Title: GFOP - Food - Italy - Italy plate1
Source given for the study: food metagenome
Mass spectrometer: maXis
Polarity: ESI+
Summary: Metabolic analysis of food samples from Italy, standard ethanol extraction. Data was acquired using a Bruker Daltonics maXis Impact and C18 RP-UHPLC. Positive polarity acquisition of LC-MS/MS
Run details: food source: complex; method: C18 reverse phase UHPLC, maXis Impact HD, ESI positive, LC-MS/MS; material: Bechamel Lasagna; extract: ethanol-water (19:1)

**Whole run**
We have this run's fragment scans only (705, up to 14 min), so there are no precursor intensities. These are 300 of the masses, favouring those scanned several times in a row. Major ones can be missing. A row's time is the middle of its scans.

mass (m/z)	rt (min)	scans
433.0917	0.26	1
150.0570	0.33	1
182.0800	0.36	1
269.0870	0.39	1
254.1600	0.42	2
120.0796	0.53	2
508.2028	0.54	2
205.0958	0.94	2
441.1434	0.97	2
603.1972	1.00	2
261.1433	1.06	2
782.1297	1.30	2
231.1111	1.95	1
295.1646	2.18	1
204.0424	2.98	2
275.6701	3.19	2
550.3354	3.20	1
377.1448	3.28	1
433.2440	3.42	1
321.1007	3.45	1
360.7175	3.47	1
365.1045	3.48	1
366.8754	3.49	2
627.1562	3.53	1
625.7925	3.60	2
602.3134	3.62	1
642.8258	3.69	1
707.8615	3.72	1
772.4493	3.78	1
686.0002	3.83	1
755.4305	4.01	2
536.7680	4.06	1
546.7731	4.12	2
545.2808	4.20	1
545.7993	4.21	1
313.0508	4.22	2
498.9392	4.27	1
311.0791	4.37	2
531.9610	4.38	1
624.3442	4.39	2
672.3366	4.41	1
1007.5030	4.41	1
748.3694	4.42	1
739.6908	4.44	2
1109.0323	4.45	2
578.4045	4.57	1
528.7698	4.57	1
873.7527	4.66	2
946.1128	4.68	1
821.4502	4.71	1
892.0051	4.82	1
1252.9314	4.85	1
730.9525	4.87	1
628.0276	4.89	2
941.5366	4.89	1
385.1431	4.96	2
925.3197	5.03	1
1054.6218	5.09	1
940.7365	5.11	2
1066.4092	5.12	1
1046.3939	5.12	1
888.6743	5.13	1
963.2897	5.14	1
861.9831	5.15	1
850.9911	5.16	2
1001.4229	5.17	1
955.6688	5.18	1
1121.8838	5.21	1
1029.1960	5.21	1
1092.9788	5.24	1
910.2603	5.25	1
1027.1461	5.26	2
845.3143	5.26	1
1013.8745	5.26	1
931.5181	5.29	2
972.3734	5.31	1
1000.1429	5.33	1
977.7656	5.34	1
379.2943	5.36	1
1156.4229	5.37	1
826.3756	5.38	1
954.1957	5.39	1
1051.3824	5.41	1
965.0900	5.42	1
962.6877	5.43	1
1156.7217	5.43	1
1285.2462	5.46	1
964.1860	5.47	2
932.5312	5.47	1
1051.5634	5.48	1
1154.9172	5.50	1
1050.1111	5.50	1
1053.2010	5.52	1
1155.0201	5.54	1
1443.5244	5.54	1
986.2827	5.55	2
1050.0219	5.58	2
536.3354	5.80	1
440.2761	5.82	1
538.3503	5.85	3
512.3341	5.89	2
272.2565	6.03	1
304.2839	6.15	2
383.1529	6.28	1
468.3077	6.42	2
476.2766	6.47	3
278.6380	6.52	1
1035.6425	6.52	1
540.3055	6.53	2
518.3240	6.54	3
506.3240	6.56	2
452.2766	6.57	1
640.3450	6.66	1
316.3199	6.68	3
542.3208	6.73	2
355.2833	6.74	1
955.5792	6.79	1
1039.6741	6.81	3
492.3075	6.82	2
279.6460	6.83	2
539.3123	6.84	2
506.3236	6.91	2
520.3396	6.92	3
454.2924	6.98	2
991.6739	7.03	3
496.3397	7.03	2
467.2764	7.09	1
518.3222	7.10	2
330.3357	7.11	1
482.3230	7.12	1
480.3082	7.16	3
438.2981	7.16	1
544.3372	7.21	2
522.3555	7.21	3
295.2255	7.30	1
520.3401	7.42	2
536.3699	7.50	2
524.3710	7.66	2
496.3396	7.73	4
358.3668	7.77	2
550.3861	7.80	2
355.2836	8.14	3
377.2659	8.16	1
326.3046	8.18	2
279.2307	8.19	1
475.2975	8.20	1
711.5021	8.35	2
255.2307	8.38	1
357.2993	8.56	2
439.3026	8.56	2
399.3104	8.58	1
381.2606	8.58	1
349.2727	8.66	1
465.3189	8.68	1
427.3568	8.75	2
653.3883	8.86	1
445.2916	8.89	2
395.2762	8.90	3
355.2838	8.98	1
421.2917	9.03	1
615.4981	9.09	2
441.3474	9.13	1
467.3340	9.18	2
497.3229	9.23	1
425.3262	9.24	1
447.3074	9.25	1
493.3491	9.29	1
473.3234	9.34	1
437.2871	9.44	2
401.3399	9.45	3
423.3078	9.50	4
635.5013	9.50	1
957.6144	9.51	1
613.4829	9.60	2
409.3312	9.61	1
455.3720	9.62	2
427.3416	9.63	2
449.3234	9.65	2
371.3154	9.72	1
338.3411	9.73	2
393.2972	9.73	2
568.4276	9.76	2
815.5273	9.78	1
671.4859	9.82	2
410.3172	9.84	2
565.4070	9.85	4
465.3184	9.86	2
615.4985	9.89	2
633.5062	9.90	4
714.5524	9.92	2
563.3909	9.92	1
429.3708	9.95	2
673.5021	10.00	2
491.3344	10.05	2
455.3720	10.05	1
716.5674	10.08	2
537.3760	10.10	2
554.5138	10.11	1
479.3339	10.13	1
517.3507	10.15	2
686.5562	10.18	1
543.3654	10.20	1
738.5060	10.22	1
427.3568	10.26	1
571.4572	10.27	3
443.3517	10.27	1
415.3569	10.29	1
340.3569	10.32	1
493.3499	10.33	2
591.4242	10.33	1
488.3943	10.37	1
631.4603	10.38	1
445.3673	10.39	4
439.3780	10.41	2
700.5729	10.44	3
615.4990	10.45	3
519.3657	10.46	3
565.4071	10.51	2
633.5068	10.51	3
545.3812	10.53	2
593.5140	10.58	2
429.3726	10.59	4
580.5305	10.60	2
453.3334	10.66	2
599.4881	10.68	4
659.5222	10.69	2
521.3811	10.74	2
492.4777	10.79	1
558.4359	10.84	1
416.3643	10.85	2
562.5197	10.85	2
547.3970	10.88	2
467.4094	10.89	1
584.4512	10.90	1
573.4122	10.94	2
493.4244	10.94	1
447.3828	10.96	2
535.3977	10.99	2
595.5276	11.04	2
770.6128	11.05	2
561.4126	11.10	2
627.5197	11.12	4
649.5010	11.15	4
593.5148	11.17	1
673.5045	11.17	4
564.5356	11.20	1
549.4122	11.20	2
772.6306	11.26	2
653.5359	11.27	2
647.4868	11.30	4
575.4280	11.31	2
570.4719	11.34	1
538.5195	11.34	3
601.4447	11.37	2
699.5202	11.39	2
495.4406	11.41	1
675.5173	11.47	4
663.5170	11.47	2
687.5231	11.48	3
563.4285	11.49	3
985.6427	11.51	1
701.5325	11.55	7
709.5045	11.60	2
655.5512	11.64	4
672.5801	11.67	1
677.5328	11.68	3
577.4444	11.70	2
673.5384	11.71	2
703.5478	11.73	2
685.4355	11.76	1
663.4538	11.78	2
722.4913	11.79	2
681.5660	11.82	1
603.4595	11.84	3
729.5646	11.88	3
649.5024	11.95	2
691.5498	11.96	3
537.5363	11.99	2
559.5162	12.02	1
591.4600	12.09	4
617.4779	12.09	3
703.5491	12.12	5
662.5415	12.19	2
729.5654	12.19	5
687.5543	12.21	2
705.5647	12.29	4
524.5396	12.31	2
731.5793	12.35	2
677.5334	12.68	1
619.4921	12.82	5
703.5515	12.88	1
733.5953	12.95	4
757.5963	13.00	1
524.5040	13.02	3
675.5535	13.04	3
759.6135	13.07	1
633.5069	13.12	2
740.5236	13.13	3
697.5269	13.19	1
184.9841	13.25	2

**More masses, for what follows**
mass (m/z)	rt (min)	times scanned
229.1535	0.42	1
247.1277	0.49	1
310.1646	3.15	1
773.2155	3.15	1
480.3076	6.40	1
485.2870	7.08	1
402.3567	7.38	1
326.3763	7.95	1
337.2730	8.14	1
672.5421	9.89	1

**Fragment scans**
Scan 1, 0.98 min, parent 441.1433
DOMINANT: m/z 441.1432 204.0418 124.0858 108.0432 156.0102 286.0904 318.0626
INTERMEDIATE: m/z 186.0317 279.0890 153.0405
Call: Neutral losses: C6H10O5 to 279.0890. [M+H]+ of C18H24N4O7S, probably Cc1cc(C)nc(NS(=O)(=O)c2ccc(NC3OC(CO)C(O)C(O)C3O)cc2)n1. (p = 0.75).
Possible structures for C18H24N4O7S [M+H]+ (probability): 0.75 Cc1cc(C)nc(NS(=O)(=O)c2ccc(NC3OC(CO)C(O)C(O)C3O)cc2)n1; 0.25 something else

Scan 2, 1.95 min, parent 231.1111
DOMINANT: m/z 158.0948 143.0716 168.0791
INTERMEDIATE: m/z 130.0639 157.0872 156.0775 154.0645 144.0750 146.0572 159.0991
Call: Level 2: Tetrahydroharman-3-carboxylic acid | C13H14N2O2 | [M+H]+ | CC1NC(C(=O)O)Cc2c1[nH]c1ccccc21

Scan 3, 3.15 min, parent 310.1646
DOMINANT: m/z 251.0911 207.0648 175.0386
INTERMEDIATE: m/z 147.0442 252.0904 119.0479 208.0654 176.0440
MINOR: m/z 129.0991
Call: [M]+ of Sinapine (C16H24NO5); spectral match. COc1cc(C=CC(=O)OCC[N+](C)(C)C)cc(OC)c1O

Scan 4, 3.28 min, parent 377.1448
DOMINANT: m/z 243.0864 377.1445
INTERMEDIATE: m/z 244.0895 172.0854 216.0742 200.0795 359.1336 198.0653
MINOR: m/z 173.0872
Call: [M+H]+ of Riboflavin (C17H20N4O6); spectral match. Cc1cc2nc3c(=O)[nH]c(=O)nc-3n(CC(O)C(O)C(O)CO)c2cc1C Isomers are not excluded.

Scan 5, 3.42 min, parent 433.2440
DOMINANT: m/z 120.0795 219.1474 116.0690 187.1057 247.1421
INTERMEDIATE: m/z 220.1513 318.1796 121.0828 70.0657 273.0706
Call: [M+H]+ of C22H32N4O5; probably CC(NC(=O)C(NC(=O)C(N)Cc1ccccc1)C(C)C)C(=O)N1CCCC1C(=O)O or a near isomer. (p = 0.77)

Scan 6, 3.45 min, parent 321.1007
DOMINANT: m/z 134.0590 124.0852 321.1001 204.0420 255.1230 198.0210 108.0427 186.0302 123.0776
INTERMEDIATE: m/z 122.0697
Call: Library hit: N4-Acetylsulfamethazine; C14H16N4O3S; [M+H]+; N(C(C)=O)c1ccc(S(=O)(=O)Nc2nc(C)cc(C)n2)cc1.

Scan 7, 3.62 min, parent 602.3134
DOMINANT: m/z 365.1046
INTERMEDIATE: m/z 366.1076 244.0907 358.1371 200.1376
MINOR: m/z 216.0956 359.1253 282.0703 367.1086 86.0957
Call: Tentatively CC(C)CC(NC(=O)C(CC(C)C)NC(=O)C(CC(N)=O)NC(=O)C(CCC(=O)O)NC(=O)C(N)CC(N)=O)C(=O)O or a related isomer (C25H43N7O10, [M+H]+). A better scan would help confirm this. (p = 0.51).
Possible structures for C25H43N7O10 [M+H]+ (probability): 0.16 CC(C)CC(NC(=O)C(CC(C)C)NC(=O)C(CC(N)=O)NC(=O)C(CCC(=O)O)NC(=O)C(N)CC(N)=O)C(=O)O; 0.84 something else

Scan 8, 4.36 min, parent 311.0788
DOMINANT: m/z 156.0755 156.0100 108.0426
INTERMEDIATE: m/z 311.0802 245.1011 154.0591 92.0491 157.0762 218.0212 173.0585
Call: [M+H]+ of C12H14N4O4S, probably Sulfadimethoxine, COc1cc(NS(=O)(=O)c2ccc(N)cc2)nc(OC)n1. (p = 0.79).
Possible structures for C12H14N4O4S [M+H]+ (probability): 0.79 Sulfadimethoxine, COc1cc(NS(=O)(=O)c2ccc(N)cc2)nc(OC)n1; 0.09 sulphamoprine, COc1cc(OC)nc(NS(=O)(=O)c2ccc(N)cc2)n1; 0.05 Sulfadoxine, COc1ncnc(NS(=O)(=O)c2ccc(N)cc2)c1OC; 0.07 something else

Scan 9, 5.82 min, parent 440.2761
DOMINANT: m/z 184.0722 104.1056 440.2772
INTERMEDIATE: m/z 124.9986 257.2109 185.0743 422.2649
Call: LPC 12:0, C20H42NO7P, [M+H]+; lysophosphatidylcholine by its class-specific fragments.

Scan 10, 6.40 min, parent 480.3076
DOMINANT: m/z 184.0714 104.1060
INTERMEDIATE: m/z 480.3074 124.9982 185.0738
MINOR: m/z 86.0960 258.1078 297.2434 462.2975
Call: [M+H]+ of LPC 15:1, C23H46NO7P (rule-based lipid annotation). Double-bond position and branching are not determined.

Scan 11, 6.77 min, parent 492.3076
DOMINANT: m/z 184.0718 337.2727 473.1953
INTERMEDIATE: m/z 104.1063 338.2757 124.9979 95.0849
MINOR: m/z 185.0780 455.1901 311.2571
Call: Level 3: LPC 16:2 | C24H46NO7P | [M+H]+.

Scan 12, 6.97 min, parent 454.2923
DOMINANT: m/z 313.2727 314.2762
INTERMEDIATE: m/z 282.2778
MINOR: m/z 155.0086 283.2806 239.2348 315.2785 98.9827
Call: lysophosphatidylethanolamine; LPE 16:0; C21H44NO7P; [M+H]+.

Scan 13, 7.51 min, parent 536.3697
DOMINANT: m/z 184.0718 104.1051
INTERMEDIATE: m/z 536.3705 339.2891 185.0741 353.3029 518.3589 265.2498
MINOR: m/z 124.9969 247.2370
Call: LPC 19:1, C27H54NO7P, [M+H]+; lysophosphatidylcholine by its class-specific fragments.

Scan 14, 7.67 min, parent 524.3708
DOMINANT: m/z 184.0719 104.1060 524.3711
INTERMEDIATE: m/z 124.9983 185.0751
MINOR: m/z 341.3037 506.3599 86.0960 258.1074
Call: Fragments are those of a lysophosphatidylcholine. Mass fits LPC 18:0, C26H54NO7P, as [M+H]+.

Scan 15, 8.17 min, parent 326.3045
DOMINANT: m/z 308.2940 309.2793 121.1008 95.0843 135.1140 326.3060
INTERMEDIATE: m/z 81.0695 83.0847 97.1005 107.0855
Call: Tentatively the lipid NAE 18:1 (C20H39NO2, [M+H]+). (p = 0.52)

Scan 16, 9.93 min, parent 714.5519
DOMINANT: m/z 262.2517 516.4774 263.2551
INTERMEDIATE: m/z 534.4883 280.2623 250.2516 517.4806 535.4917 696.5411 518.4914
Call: Neutral losses: C6H12O6 to 534.4883. Tentatively the lipid HexCer 34:2;O3 (C40H75NO9, [M+H]+). (p = 0.53)

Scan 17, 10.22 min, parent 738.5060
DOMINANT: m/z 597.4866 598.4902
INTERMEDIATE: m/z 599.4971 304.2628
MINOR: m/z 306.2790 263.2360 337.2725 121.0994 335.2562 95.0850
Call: phosphatidylethanolamine; PE 36:5; C41H72NO8P; [M+H]+.

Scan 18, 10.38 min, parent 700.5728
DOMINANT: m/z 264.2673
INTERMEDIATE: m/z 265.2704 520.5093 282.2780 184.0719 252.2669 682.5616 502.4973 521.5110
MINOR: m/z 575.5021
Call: hexosylceramide; HexCer 18:1;O2/16:0; C40H77NO8; [M+H]+.

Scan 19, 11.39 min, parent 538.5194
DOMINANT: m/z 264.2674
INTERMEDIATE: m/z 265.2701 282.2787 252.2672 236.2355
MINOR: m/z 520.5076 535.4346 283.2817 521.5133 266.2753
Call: [M+H]+ of Cer 18:1;O2/16:0, C34H67NO3 (rule-based lipid annotation). Double-bond positions are not determined.

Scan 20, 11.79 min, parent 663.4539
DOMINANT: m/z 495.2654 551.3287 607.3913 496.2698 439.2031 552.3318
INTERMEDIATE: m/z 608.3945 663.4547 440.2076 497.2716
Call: Level 2: Tris(2,4-di-tert-butylphenyl)phosphate | C42H63O4P | [M+H]+ | C(C)(C)(C)c1cc(C(C)(C)C)ccc1OP(=O)(Oc1ccc(C(C)(C)C)cc1C(C)(C)C)Oc1ccc(C(C)(C)C)cc1C(C)(C)C

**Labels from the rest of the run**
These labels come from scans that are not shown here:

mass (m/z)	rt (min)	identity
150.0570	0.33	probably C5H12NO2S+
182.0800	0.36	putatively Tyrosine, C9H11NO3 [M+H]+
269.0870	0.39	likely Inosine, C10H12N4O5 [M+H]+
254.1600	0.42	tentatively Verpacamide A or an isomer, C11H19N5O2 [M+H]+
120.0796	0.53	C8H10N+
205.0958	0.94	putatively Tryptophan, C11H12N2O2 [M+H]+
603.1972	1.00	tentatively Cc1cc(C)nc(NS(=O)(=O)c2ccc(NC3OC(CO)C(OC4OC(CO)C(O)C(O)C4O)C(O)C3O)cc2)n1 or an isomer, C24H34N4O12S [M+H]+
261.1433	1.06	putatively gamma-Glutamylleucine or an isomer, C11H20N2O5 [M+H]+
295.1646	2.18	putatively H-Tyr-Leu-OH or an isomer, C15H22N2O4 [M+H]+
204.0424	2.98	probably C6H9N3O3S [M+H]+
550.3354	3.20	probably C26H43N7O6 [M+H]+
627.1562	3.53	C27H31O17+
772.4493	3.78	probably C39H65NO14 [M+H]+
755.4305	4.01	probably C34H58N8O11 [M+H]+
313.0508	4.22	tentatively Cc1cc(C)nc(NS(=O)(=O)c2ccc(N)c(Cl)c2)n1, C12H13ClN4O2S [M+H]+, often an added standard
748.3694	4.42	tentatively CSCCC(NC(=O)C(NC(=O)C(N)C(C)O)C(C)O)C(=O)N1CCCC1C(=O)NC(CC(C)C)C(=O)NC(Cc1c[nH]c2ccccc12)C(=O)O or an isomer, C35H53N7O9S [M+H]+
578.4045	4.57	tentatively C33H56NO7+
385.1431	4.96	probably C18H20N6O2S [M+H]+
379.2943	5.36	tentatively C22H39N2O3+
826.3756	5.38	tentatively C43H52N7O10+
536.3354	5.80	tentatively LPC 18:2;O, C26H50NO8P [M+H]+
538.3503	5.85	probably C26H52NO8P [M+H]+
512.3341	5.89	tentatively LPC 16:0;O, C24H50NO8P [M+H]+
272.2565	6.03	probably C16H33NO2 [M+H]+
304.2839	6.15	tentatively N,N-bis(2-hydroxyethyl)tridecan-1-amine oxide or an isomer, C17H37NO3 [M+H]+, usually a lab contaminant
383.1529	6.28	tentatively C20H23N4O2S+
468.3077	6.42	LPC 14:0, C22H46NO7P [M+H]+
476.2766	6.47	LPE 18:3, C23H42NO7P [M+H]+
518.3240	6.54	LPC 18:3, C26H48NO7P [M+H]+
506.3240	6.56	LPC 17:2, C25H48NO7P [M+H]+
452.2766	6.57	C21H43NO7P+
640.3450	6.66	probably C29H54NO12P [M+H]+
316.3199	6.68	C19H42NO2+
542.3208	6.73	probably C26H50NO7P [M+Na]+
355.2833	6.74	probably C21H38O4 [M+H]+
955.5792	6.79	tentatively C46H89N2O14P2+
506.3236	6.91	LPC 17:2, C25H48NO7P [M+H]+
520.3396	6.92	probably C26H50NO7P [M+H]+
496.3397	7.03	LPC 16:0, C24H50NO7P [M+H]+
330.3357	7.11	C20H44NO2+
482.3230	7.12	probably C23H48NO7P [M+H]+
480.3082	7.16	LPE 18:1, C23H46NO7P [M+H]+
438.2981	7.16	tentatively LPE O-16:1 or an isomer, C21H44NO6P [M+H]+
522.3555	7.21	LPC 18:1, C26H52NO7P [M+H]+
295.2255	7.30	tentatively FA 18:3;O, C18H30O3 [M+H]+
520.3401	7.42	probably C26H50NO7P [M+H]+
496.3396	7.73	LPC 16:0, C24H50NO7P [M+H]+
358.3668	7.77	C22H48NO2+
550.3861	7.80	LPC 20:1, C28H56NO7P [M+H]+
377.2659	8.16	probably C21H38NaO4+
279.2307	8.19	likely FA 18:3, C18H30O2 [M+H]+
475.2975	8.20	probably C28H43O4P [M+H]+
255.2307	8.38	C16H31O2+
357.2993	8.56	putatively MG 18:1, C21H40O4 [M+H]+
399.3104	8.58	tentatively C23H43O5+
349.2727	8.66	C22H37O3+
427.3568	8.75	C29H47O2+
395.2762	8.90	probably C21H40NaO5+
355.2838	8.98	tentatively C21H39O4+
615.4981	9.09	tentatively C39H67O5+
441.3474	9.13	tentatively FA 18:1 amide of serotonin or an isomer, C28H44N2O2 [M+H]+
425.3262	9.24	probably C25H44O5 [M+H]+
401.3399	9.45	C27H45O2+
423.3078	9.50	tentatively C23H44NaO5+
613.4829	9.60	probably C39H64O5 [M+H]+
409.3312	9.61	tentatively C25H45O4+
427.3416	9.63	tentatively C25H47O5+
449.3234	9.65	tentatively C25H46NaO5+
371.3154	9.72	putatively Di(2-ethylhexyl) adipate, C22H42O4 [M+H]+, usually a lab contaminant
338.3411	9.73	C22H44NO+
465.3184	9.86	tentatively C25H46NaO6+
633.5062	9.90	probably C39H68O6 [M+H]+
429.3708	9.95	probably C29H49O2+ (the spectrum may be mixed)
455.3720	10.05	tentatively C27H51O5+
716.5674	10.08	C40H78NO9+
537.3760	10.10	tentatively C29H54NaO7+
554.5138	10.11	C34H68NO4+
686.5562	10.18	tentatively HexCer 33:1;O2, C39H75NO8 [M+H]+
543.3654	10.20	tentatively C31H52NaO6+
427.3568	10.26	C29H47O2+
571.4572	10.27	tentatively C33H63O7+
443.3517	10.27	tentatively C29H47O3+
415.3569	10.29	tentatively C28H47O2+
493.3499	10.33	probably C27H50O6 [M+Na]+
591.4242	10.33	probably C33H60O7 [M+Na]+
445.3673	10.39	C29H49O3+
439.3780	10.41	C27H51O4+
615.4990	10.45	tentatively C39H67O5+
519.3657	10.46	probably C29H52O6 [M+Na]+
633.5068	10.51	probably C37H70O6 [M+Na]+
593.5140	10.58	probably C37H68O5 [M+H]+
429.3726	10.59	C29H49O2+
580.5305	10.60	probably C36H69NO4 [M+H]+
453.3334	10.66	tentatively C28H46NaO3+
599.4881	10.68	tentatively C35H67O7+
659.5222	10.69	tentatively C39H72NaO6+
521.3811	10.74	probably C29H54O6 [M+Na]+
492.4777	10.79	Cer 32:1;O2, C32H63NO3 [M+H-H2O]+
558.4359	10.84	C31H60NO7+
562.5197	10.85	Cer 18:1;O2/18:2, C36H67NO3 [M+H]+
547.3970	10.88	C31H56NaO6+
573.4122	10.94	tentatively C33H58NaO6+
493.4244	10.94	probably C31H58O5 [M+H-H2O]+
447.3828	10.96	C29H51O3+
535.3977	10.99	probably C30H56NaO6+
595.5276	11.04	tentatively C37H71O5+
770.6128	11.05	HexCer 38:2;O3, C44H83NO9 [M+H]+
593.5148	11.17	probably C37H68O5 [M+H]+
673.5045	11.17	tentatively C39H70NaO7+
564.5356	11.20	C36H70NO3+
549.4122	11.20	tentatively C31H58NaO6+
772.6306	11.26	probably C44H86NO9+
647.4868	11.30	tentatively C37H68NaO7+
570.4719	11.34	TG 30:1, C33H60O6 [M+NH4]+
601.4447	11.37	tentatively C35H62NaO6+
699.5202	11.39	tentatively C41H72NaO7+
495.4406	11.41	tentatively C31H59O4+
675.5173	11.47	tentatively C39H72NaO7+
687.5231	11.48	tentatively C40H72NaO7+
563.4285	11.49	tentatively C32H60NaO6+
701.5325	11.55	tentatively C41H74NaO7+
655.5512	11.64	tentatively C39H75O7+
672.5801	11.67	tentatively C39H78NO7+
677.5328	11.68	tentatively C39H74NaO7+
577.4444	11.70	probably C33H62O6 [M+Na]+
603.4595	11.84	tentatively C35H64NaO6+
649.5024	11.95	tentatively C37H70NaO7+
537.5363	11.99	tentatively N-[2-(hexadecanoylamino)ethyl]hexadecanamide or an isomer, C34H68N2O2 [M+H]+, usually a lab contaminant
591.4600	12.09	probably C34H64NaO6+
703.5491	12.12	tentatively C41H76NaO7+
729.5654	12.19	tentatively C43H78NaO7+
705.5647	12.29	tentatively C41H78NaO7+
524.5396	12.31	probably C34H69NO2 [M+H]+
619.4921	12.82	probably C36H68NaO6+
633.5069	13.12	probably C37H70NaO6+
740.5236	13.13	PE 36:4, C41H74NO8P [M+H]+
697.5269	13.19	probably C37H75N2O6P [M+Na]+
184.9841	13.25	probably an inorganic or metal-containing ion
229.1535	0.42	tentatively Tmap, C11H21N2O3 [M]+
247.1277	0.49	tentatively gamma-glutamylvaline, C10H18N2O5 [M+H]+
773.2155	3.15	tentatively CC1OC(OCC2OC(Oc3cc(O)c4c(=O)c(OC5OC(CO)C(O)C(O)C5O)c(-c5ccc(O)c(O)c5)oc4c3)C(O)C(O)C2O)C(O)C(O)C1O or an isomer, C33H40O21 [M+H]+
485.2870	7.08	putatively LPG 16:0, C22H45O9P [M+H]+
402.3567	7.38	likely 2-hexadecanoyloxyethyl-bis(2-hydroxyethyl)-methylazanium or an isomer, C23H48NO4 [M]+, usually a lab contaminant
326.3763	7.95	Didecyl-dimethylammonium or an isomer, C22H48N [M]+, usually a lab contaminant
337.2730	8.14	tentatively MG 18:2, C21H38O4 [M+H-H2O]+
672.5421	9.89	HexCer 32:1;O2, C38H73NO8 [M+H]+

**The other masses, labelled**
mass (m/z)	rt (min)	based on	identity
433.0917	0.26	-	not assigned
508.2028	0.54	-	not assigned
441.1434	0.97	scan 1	likely Cc1cc(C)nc(NS(=O)(=O)c2ccc(NC3OC(CO)C(O)C(O)C3O)cc2)n1, C18H24N4O7S [M+H]+
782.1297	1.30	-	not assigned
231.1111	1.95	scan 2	putatively Tetrahydroharman-3-carboxylic acid, C13H14N2O2 [M+H]+
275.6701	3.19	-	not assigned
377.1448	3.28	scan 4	putatively Riboflavin, C17H20N4O6 [M+H]+
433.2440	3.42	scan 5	likely CC(NC(=O)C(NC(=O)C(N)Cc1ccccc1)C(C)C)C(=O)N1CCCC1C(=O)O or an isomer, C22H32N4O5 [M+H]+
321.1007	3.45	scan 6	putatively N4-Acetylsulfamethazine, C14H16N4O3S [M+H]+
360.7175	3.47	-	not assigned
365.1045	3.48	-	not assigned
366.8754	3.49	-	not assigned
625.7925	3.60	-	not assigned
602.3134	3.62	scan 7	tentatively CC(C)CC(NC(=O)C(CC(C)C)NC(=O)C(CC(N)=O)NC(=O)C(CCC(=O)O)NC(=O)C(N)CC(N)=O)C(=O)O or an isomer, C25H43N7O10 [M+H]+
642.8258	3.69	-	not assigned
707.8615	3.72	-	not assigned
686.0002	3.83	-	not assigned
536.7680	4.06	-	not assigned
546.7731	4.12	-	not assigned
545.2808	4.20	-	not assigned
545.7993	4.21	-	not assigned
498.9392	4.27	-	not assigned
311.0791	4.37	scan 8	likely Sulfadimethoxine, C12H14N4O4S [M+H]+, often an added standard
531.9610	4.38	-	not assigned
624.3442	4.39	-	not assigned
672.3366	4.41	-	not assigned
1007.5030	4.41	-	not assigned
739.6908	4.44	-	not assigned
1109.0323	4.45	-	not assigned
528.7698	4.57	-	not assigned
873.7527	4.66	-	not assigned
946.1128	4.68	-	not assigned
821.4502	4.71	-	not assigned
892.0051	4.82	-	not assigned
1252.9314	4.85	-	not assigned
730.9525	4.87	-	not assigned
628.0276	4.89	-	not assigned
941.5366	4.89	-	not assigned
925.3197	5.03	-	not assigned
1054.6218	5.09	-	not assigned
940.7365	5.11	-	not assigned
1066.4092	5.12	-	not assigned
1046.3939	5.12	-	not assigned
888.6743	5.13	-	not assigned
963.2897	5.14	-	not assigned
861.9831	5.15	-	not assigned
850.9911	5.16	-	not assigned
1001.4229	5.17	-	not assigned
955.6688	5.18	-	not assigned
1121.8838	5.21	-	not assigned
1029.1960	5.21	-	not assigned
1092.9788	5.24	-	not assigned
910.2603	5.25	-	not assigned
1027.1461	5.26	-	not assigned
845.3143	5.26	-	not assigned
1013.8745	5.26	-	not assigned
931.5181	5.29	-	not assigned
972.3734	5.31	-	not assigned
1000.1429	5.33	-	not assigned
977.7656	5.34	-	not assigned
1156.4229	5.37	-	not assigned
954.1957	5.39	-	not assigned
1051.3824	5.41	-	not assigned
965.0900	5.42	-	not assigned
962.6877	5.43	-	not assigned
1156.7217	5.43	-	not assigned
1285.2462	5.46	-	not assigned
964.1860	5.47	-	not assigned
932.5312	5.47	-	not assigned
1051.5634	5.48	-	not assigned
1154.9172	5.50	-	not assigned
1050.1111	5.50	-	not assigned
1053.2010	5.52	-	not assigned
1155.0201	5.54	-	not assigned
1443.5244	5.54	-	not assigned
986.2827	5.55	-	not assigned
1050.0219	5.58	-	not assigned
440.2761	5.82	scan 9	LPC 12:0, C20H42NO7P [M+H]+
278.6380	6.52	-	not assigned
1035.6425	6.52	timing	probably [2M+H]+ of the molecule that gives 518.3240 (LPC 18:3)
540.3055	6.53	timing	probably [M+Na]+ of the molecule that gives 518.3240 (LPC 18:3)
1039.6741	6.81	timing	probably [2M+H]+ of the molecule that gives 542.3208 (C26H50NO7P)
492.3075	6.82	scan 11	LPC 16:2, C24H46NO7P [M+H]+
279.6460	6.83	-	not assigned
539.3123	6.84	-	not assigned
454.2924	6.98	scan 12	LPE 16:0, C21H44NO7P [M+H]+
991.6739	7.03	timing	probably [2M+H]+ of the molecule that gives 496.3397 (LPC 16:0)
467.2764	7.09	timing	probably [M+H-H2O]+ of the molecule that gives 485.2870 (putatively LPG 16:0)
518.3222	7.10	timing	probably [M+Na]+ of the molecule that gives 496.3397 (LPC 16:0)
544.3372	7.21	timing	probably [M+Na]+ of the molecule that gives 522.3555 (LPC 18:1)
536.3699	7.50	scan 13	LPC 19:1, C27H54NO7P [M+H]+
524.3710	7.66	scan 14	LPC 18:0, C26H54NO7P [M+H]+
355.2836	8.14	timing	probably [M+H]+ of the molecule that gives 337.2730 (tentatively MG 18:2)
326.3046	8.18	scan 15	tentatively NAE 18:1, C20H39NO2 [M+H]+
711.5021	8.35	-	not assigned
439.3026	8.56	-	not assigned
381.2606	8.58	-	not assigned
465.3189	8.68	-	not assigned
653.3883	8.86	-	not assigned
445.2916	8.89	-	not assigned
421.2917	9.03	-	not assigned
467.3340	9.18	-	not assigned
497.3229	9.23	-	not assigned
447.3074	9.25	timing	probably [M+Na]+ of the molecule that gives 425.3262 (C25H44O5)
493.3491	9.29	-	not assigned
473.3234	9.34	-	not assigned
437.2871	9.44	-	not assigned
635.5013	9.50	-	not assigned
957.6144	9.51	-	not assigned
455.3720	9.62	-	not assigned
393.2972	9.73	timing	probably [M+Na]+ of the molecule that gives 371.3154 (putatively Di(2-ethylhexyl) adipate), usually a lab contaminant
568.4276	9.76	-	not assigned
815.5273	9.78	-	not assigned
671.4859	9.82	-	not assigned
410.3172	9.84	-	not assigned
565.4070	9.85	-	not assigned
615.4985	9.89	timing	probably [M+H-H2O]+ of the molecule that gives 633.5062 (C39H68O6)
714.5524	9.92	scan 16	tentatively HexCer 34:2;O3, C40H75NO9 [M+H]+
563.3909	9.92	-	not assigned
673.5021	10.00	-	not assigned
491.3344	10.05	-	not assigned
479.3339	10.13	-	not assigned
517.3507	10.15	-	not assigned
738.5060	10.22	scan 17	PE 36:5, C41H72NO8P [M+H]+
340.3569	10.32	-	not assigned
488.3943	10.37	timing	probably [M+NH4]+ of the molecule that gives 493.3499 (C27H50O6)
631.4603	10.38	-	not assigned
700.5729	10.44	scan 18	HexCer 18:1;O2/16:0, C40H77NO8 [M+H]+
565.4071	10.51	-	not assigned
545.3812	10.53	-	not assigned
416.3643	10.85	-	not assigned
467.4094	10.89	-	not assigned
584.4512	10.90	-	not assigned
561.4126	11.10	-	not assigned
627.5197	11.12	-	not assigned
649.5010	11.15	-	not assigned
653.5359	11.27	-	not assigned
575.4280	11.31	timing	probably [M+Na]+ of the molecule that gives 570.4719 (TG 30:1)
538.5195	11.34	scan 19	Cer 18:1;O2/16:0, C34H67NO3 [M+H]+
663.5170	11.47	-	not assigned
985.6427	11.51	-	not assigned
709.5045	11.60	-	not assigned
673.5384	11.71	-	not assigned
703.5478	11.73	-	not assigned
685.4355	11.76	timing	probably [M+Na]+ of the molecule that gives 663.4538 (putatively Tris(2,4-di-tert-butylphenyl)phosphate), usually a lab contaminant
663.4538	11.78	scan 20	putatively Tris(2,4-di-tert-butylphenyl)phosphate, C42H63O4P [M+H]+, usually a lab contaminant
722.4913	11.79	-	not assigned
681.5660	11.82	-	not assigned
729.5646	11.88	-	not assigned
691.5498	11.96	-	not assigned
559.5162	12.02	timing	probably [M+Na]+ of the molecule that gives 537.5363 (tentatively N-[2-(hexadecanoylamino)ethyl]hexadecanamide or an isomer), usually a lab contaminant
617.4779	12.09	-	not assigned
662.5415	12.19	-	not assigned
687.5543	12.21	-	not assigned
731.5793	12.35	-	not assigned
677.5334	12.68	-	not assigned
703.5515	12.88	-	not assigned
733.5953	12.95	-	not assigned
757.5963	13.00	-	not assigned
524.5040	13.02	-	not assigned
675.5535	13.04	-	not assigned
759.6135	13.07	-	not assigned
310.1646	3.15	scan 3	putatively Sinapine, C16H24NO5 [M]+
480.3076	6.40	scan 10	LPC 15:1, C23H46NO7P [M+H]+

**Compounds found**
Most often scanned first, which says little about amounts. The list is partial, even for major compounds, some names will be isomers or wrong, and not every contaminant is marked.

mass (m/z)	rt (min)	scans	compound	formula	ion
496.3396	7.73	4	LPC 16:0	C24H50NO7P	[M+H]+
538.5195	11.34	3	Cer 18:1;O2/16:0	C34H67NO3	[M+H]+
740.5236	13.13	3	PE 36:4	C41H74NO8P	[M+H]+
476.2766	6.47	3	LPE 18:3	C23H42NO7P	[M+H]+
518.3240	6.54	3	LPC 18:3	C26H48NO7P	[M+H]+
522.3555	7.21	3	LPC 18:1	C26H52NO7P	[M+H]+
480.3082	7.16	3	LPE 18:1	C23H46NO7P	[M+H]+
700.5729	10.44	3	HexCer 18:1;O2/16:0	C40H77NO8	[M+H]+
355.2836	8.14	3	tentatively MG 18:2	C21H38O4	probably [M+H]+
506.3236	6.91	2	LPC 17:2	C25H48NO7P	[M+H]+
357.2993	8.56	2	putatively MG 18:1	C21H40O4	[M+H]+
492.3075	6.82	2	LPC 16:2	C24H46NO7P	[M+H]+
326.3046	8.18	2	tentatively NAE 18:1	C20H39NO2	[M+H]+
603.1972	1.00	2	tentatively Cc1cc(C)nc(NS(=O)(=O)c2ccc(NC3OC(CO)C(OC4OC(CO)C(O)C(O)C4O)C(O)C3O)cc2)n1 or an isomer	C24H34N4O12S	[M+H]+
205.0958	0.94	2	putatively Tryptophan	C11H12N2O2	[M+H]+
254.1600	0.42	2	tentatively Verpacamide A or an isomer	C11H19N5O2	[M+H]+
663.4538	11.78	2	putatively Tris(2,4-di-tert-butylphenyl)phosphate, usually a lab contaminant	C42H63O4P	[M+H]+
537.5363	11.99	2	tentatively N-[2-(hexadecanoylamino)ethyl]hexadecanamide or an isomer, usually a lab contaminant	C34H68N2O2	[M+H]+
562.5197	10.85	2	Cer 18:1;O2/18:2	C36H67NO3	[M+H]+
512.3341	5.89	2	tentatively LPC 16:0;O	C24H50NO8P	[M+H]+
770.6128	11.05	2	HexCer 38:2;O3	C44H83NO9	[M+H]+
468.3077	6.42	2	LPC 14:0	C22H46NO7P	[M+H]+
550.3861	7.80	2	LPC 20:1	C28H56NO7P	[M+H]+
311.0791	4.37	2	likely Sulfadimethoxine, often an added standard	C12H14N4O4S	[M+H]+
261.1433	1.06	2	putatively gamma-Glutamylleucine or an isomer	C11H20N2O5	[M+H]+
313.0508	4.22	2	tentatively Cc1cc(C)nc(NS(=O)(=O)c2ccc(N)c(Cl)c2)n1, often an added standard	C12H13ClN4O2S	[M+H]+
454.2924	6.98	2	LPE 16:0	C21H44NO7P	[M+H]+
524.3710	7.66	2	LPC 18:0	C26H54NO7P	[M+H]+
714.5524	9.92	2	tentatively HexCer 34:2;O3	C40H75NO9	[M+H]+
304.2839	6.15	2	tentatively N,N-bis(2-hydroxyethyl)tridecan-1-amine oxide or an isomer, usually a lab contaminant	C17H37NO3	[M+H]+
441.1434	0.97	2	likely Cc1cc(C)nc(NS(=O)(=O)c2ccc(NC3OC(CO)C(O)C(O)C3O)cc2)n1	C18H24N4O7S	[M+H]+
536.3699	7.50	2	LPC 19:1	C27H54NO7P	[M+H]+
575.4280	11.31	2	TG 30:1	C33H60O6	probably [M+Na]+
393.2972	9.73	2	putatively Di(2-ethylhexyl) adipate, usually a lab contaminant	C22H42O4	probably [M+Na]+
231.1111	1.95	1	putatively Tetrahydroharman-3-carboxylic acid	C13H14N2O2	[M+H]+
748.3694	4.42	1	tentatively CSCCC(NC(=O)C(NC(=O)C(N)C(C)O)C(C)O)C(=O)N1CCCC1C(=O)NC(CC(C)C)C(=O)NC(Cc1c[nH]c2ccccc12)C(=O)O or an isomer	C35H53N7O9S	[M+H]+
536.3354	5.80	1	tentatively LPC 18:2;O	C26H50NO8P	[M+H]+
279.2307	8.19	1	likely FA 18:3	C18H30O2	[M+H]+
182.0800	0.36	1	putatively Tyrosine	C9H11NO3	[M+H]+
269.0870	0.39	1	likely Inosine	C10H12N4O5	[M+H]+
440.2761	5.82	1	LPC 12:0	C20H42NO7P	[M+H]+
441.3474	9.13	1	tentatively FA 18:1 amide of serotonin or an isomer	C28H44N2O2	[M+H]+
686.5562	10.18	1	tentatively HexCer 33:1;O2	C39H75NO8	[M+H]+
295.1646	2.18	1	putatively H-Tyr-Leu-OH or an isomer	C15H22N2O4	[M+H]+
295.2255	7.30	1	tentatively FA 18:3;O	C18H30O3	[M+H]+
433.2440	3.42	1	likely CC(NC(=O)C(NC(=O)C(N)Cc1ccccc1)C(C)C)C(=O)N1CCCC1C(=O)O or an isomer	C22H32N4O5	[M+H]+
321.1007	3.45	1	putatively N4-Acetylsulfamethazine	C14H16N4O3S	[M+H]+
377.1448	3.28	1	putatively Riboflavin	C17H20N4O6	[M+H]+
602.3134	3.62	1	tentatively CC(C)CC(NC(=O)C(CC(C)C)NC(=O)C(CC(N)=O)NC(=O)C(CCC(=O)O)NC(=O)C(N)CC(N)=O)C(=O)O or an isomer	C25H43N7O10	[M+H]+
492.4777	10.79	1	Cer 32:1;O2	C32H63NO3	[M+H-H2O]+
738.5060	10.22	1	PE 36:5	C41H72NO8P	[M+H]+
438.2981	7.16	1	tentatively LPE O-16:1 or an isomer	C21H44NO6P	[M+H]+
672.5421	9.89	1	HexCer 32:1;O2	C38H73NO8	[M+H]+
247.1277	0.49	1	tentatively gamma-glutamylvaline	C10H18N2O5	[M+H]+
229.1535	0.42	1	tentatively Tmap	C11H21N2O3	[M]+
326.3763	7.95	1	Didecyl-dimethylammonium or an isomer, usually a lab contaminant	C22H48N	[M]+
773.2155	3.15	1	tentatively CC1OC(OCC2OC(Oc3cc(O)c4c(=O)c(OC5OC(CO)C(O)C(O)C5O)c(-c5ccc(O)c(O)c5)oc4c3)C(O)C(O)C2O)C(O)C(O)C1O or an isomer	C33H40O21	[M+H]+
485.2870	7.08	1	putatively LPG 16:0	C22H45O9P	[M+H]+
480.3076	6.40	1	LPC 15:1	C23H46NO7P	[M+H]+
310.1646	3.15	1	putatively Sinapine	C16H24NO5	[M]+
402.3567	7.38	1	likely 2-hexadecanoyloxyethyl-bis(2-hydroxyethyl)-methylazanium or an isomer, usually a lab contaminant	C23H48NO4	[M]+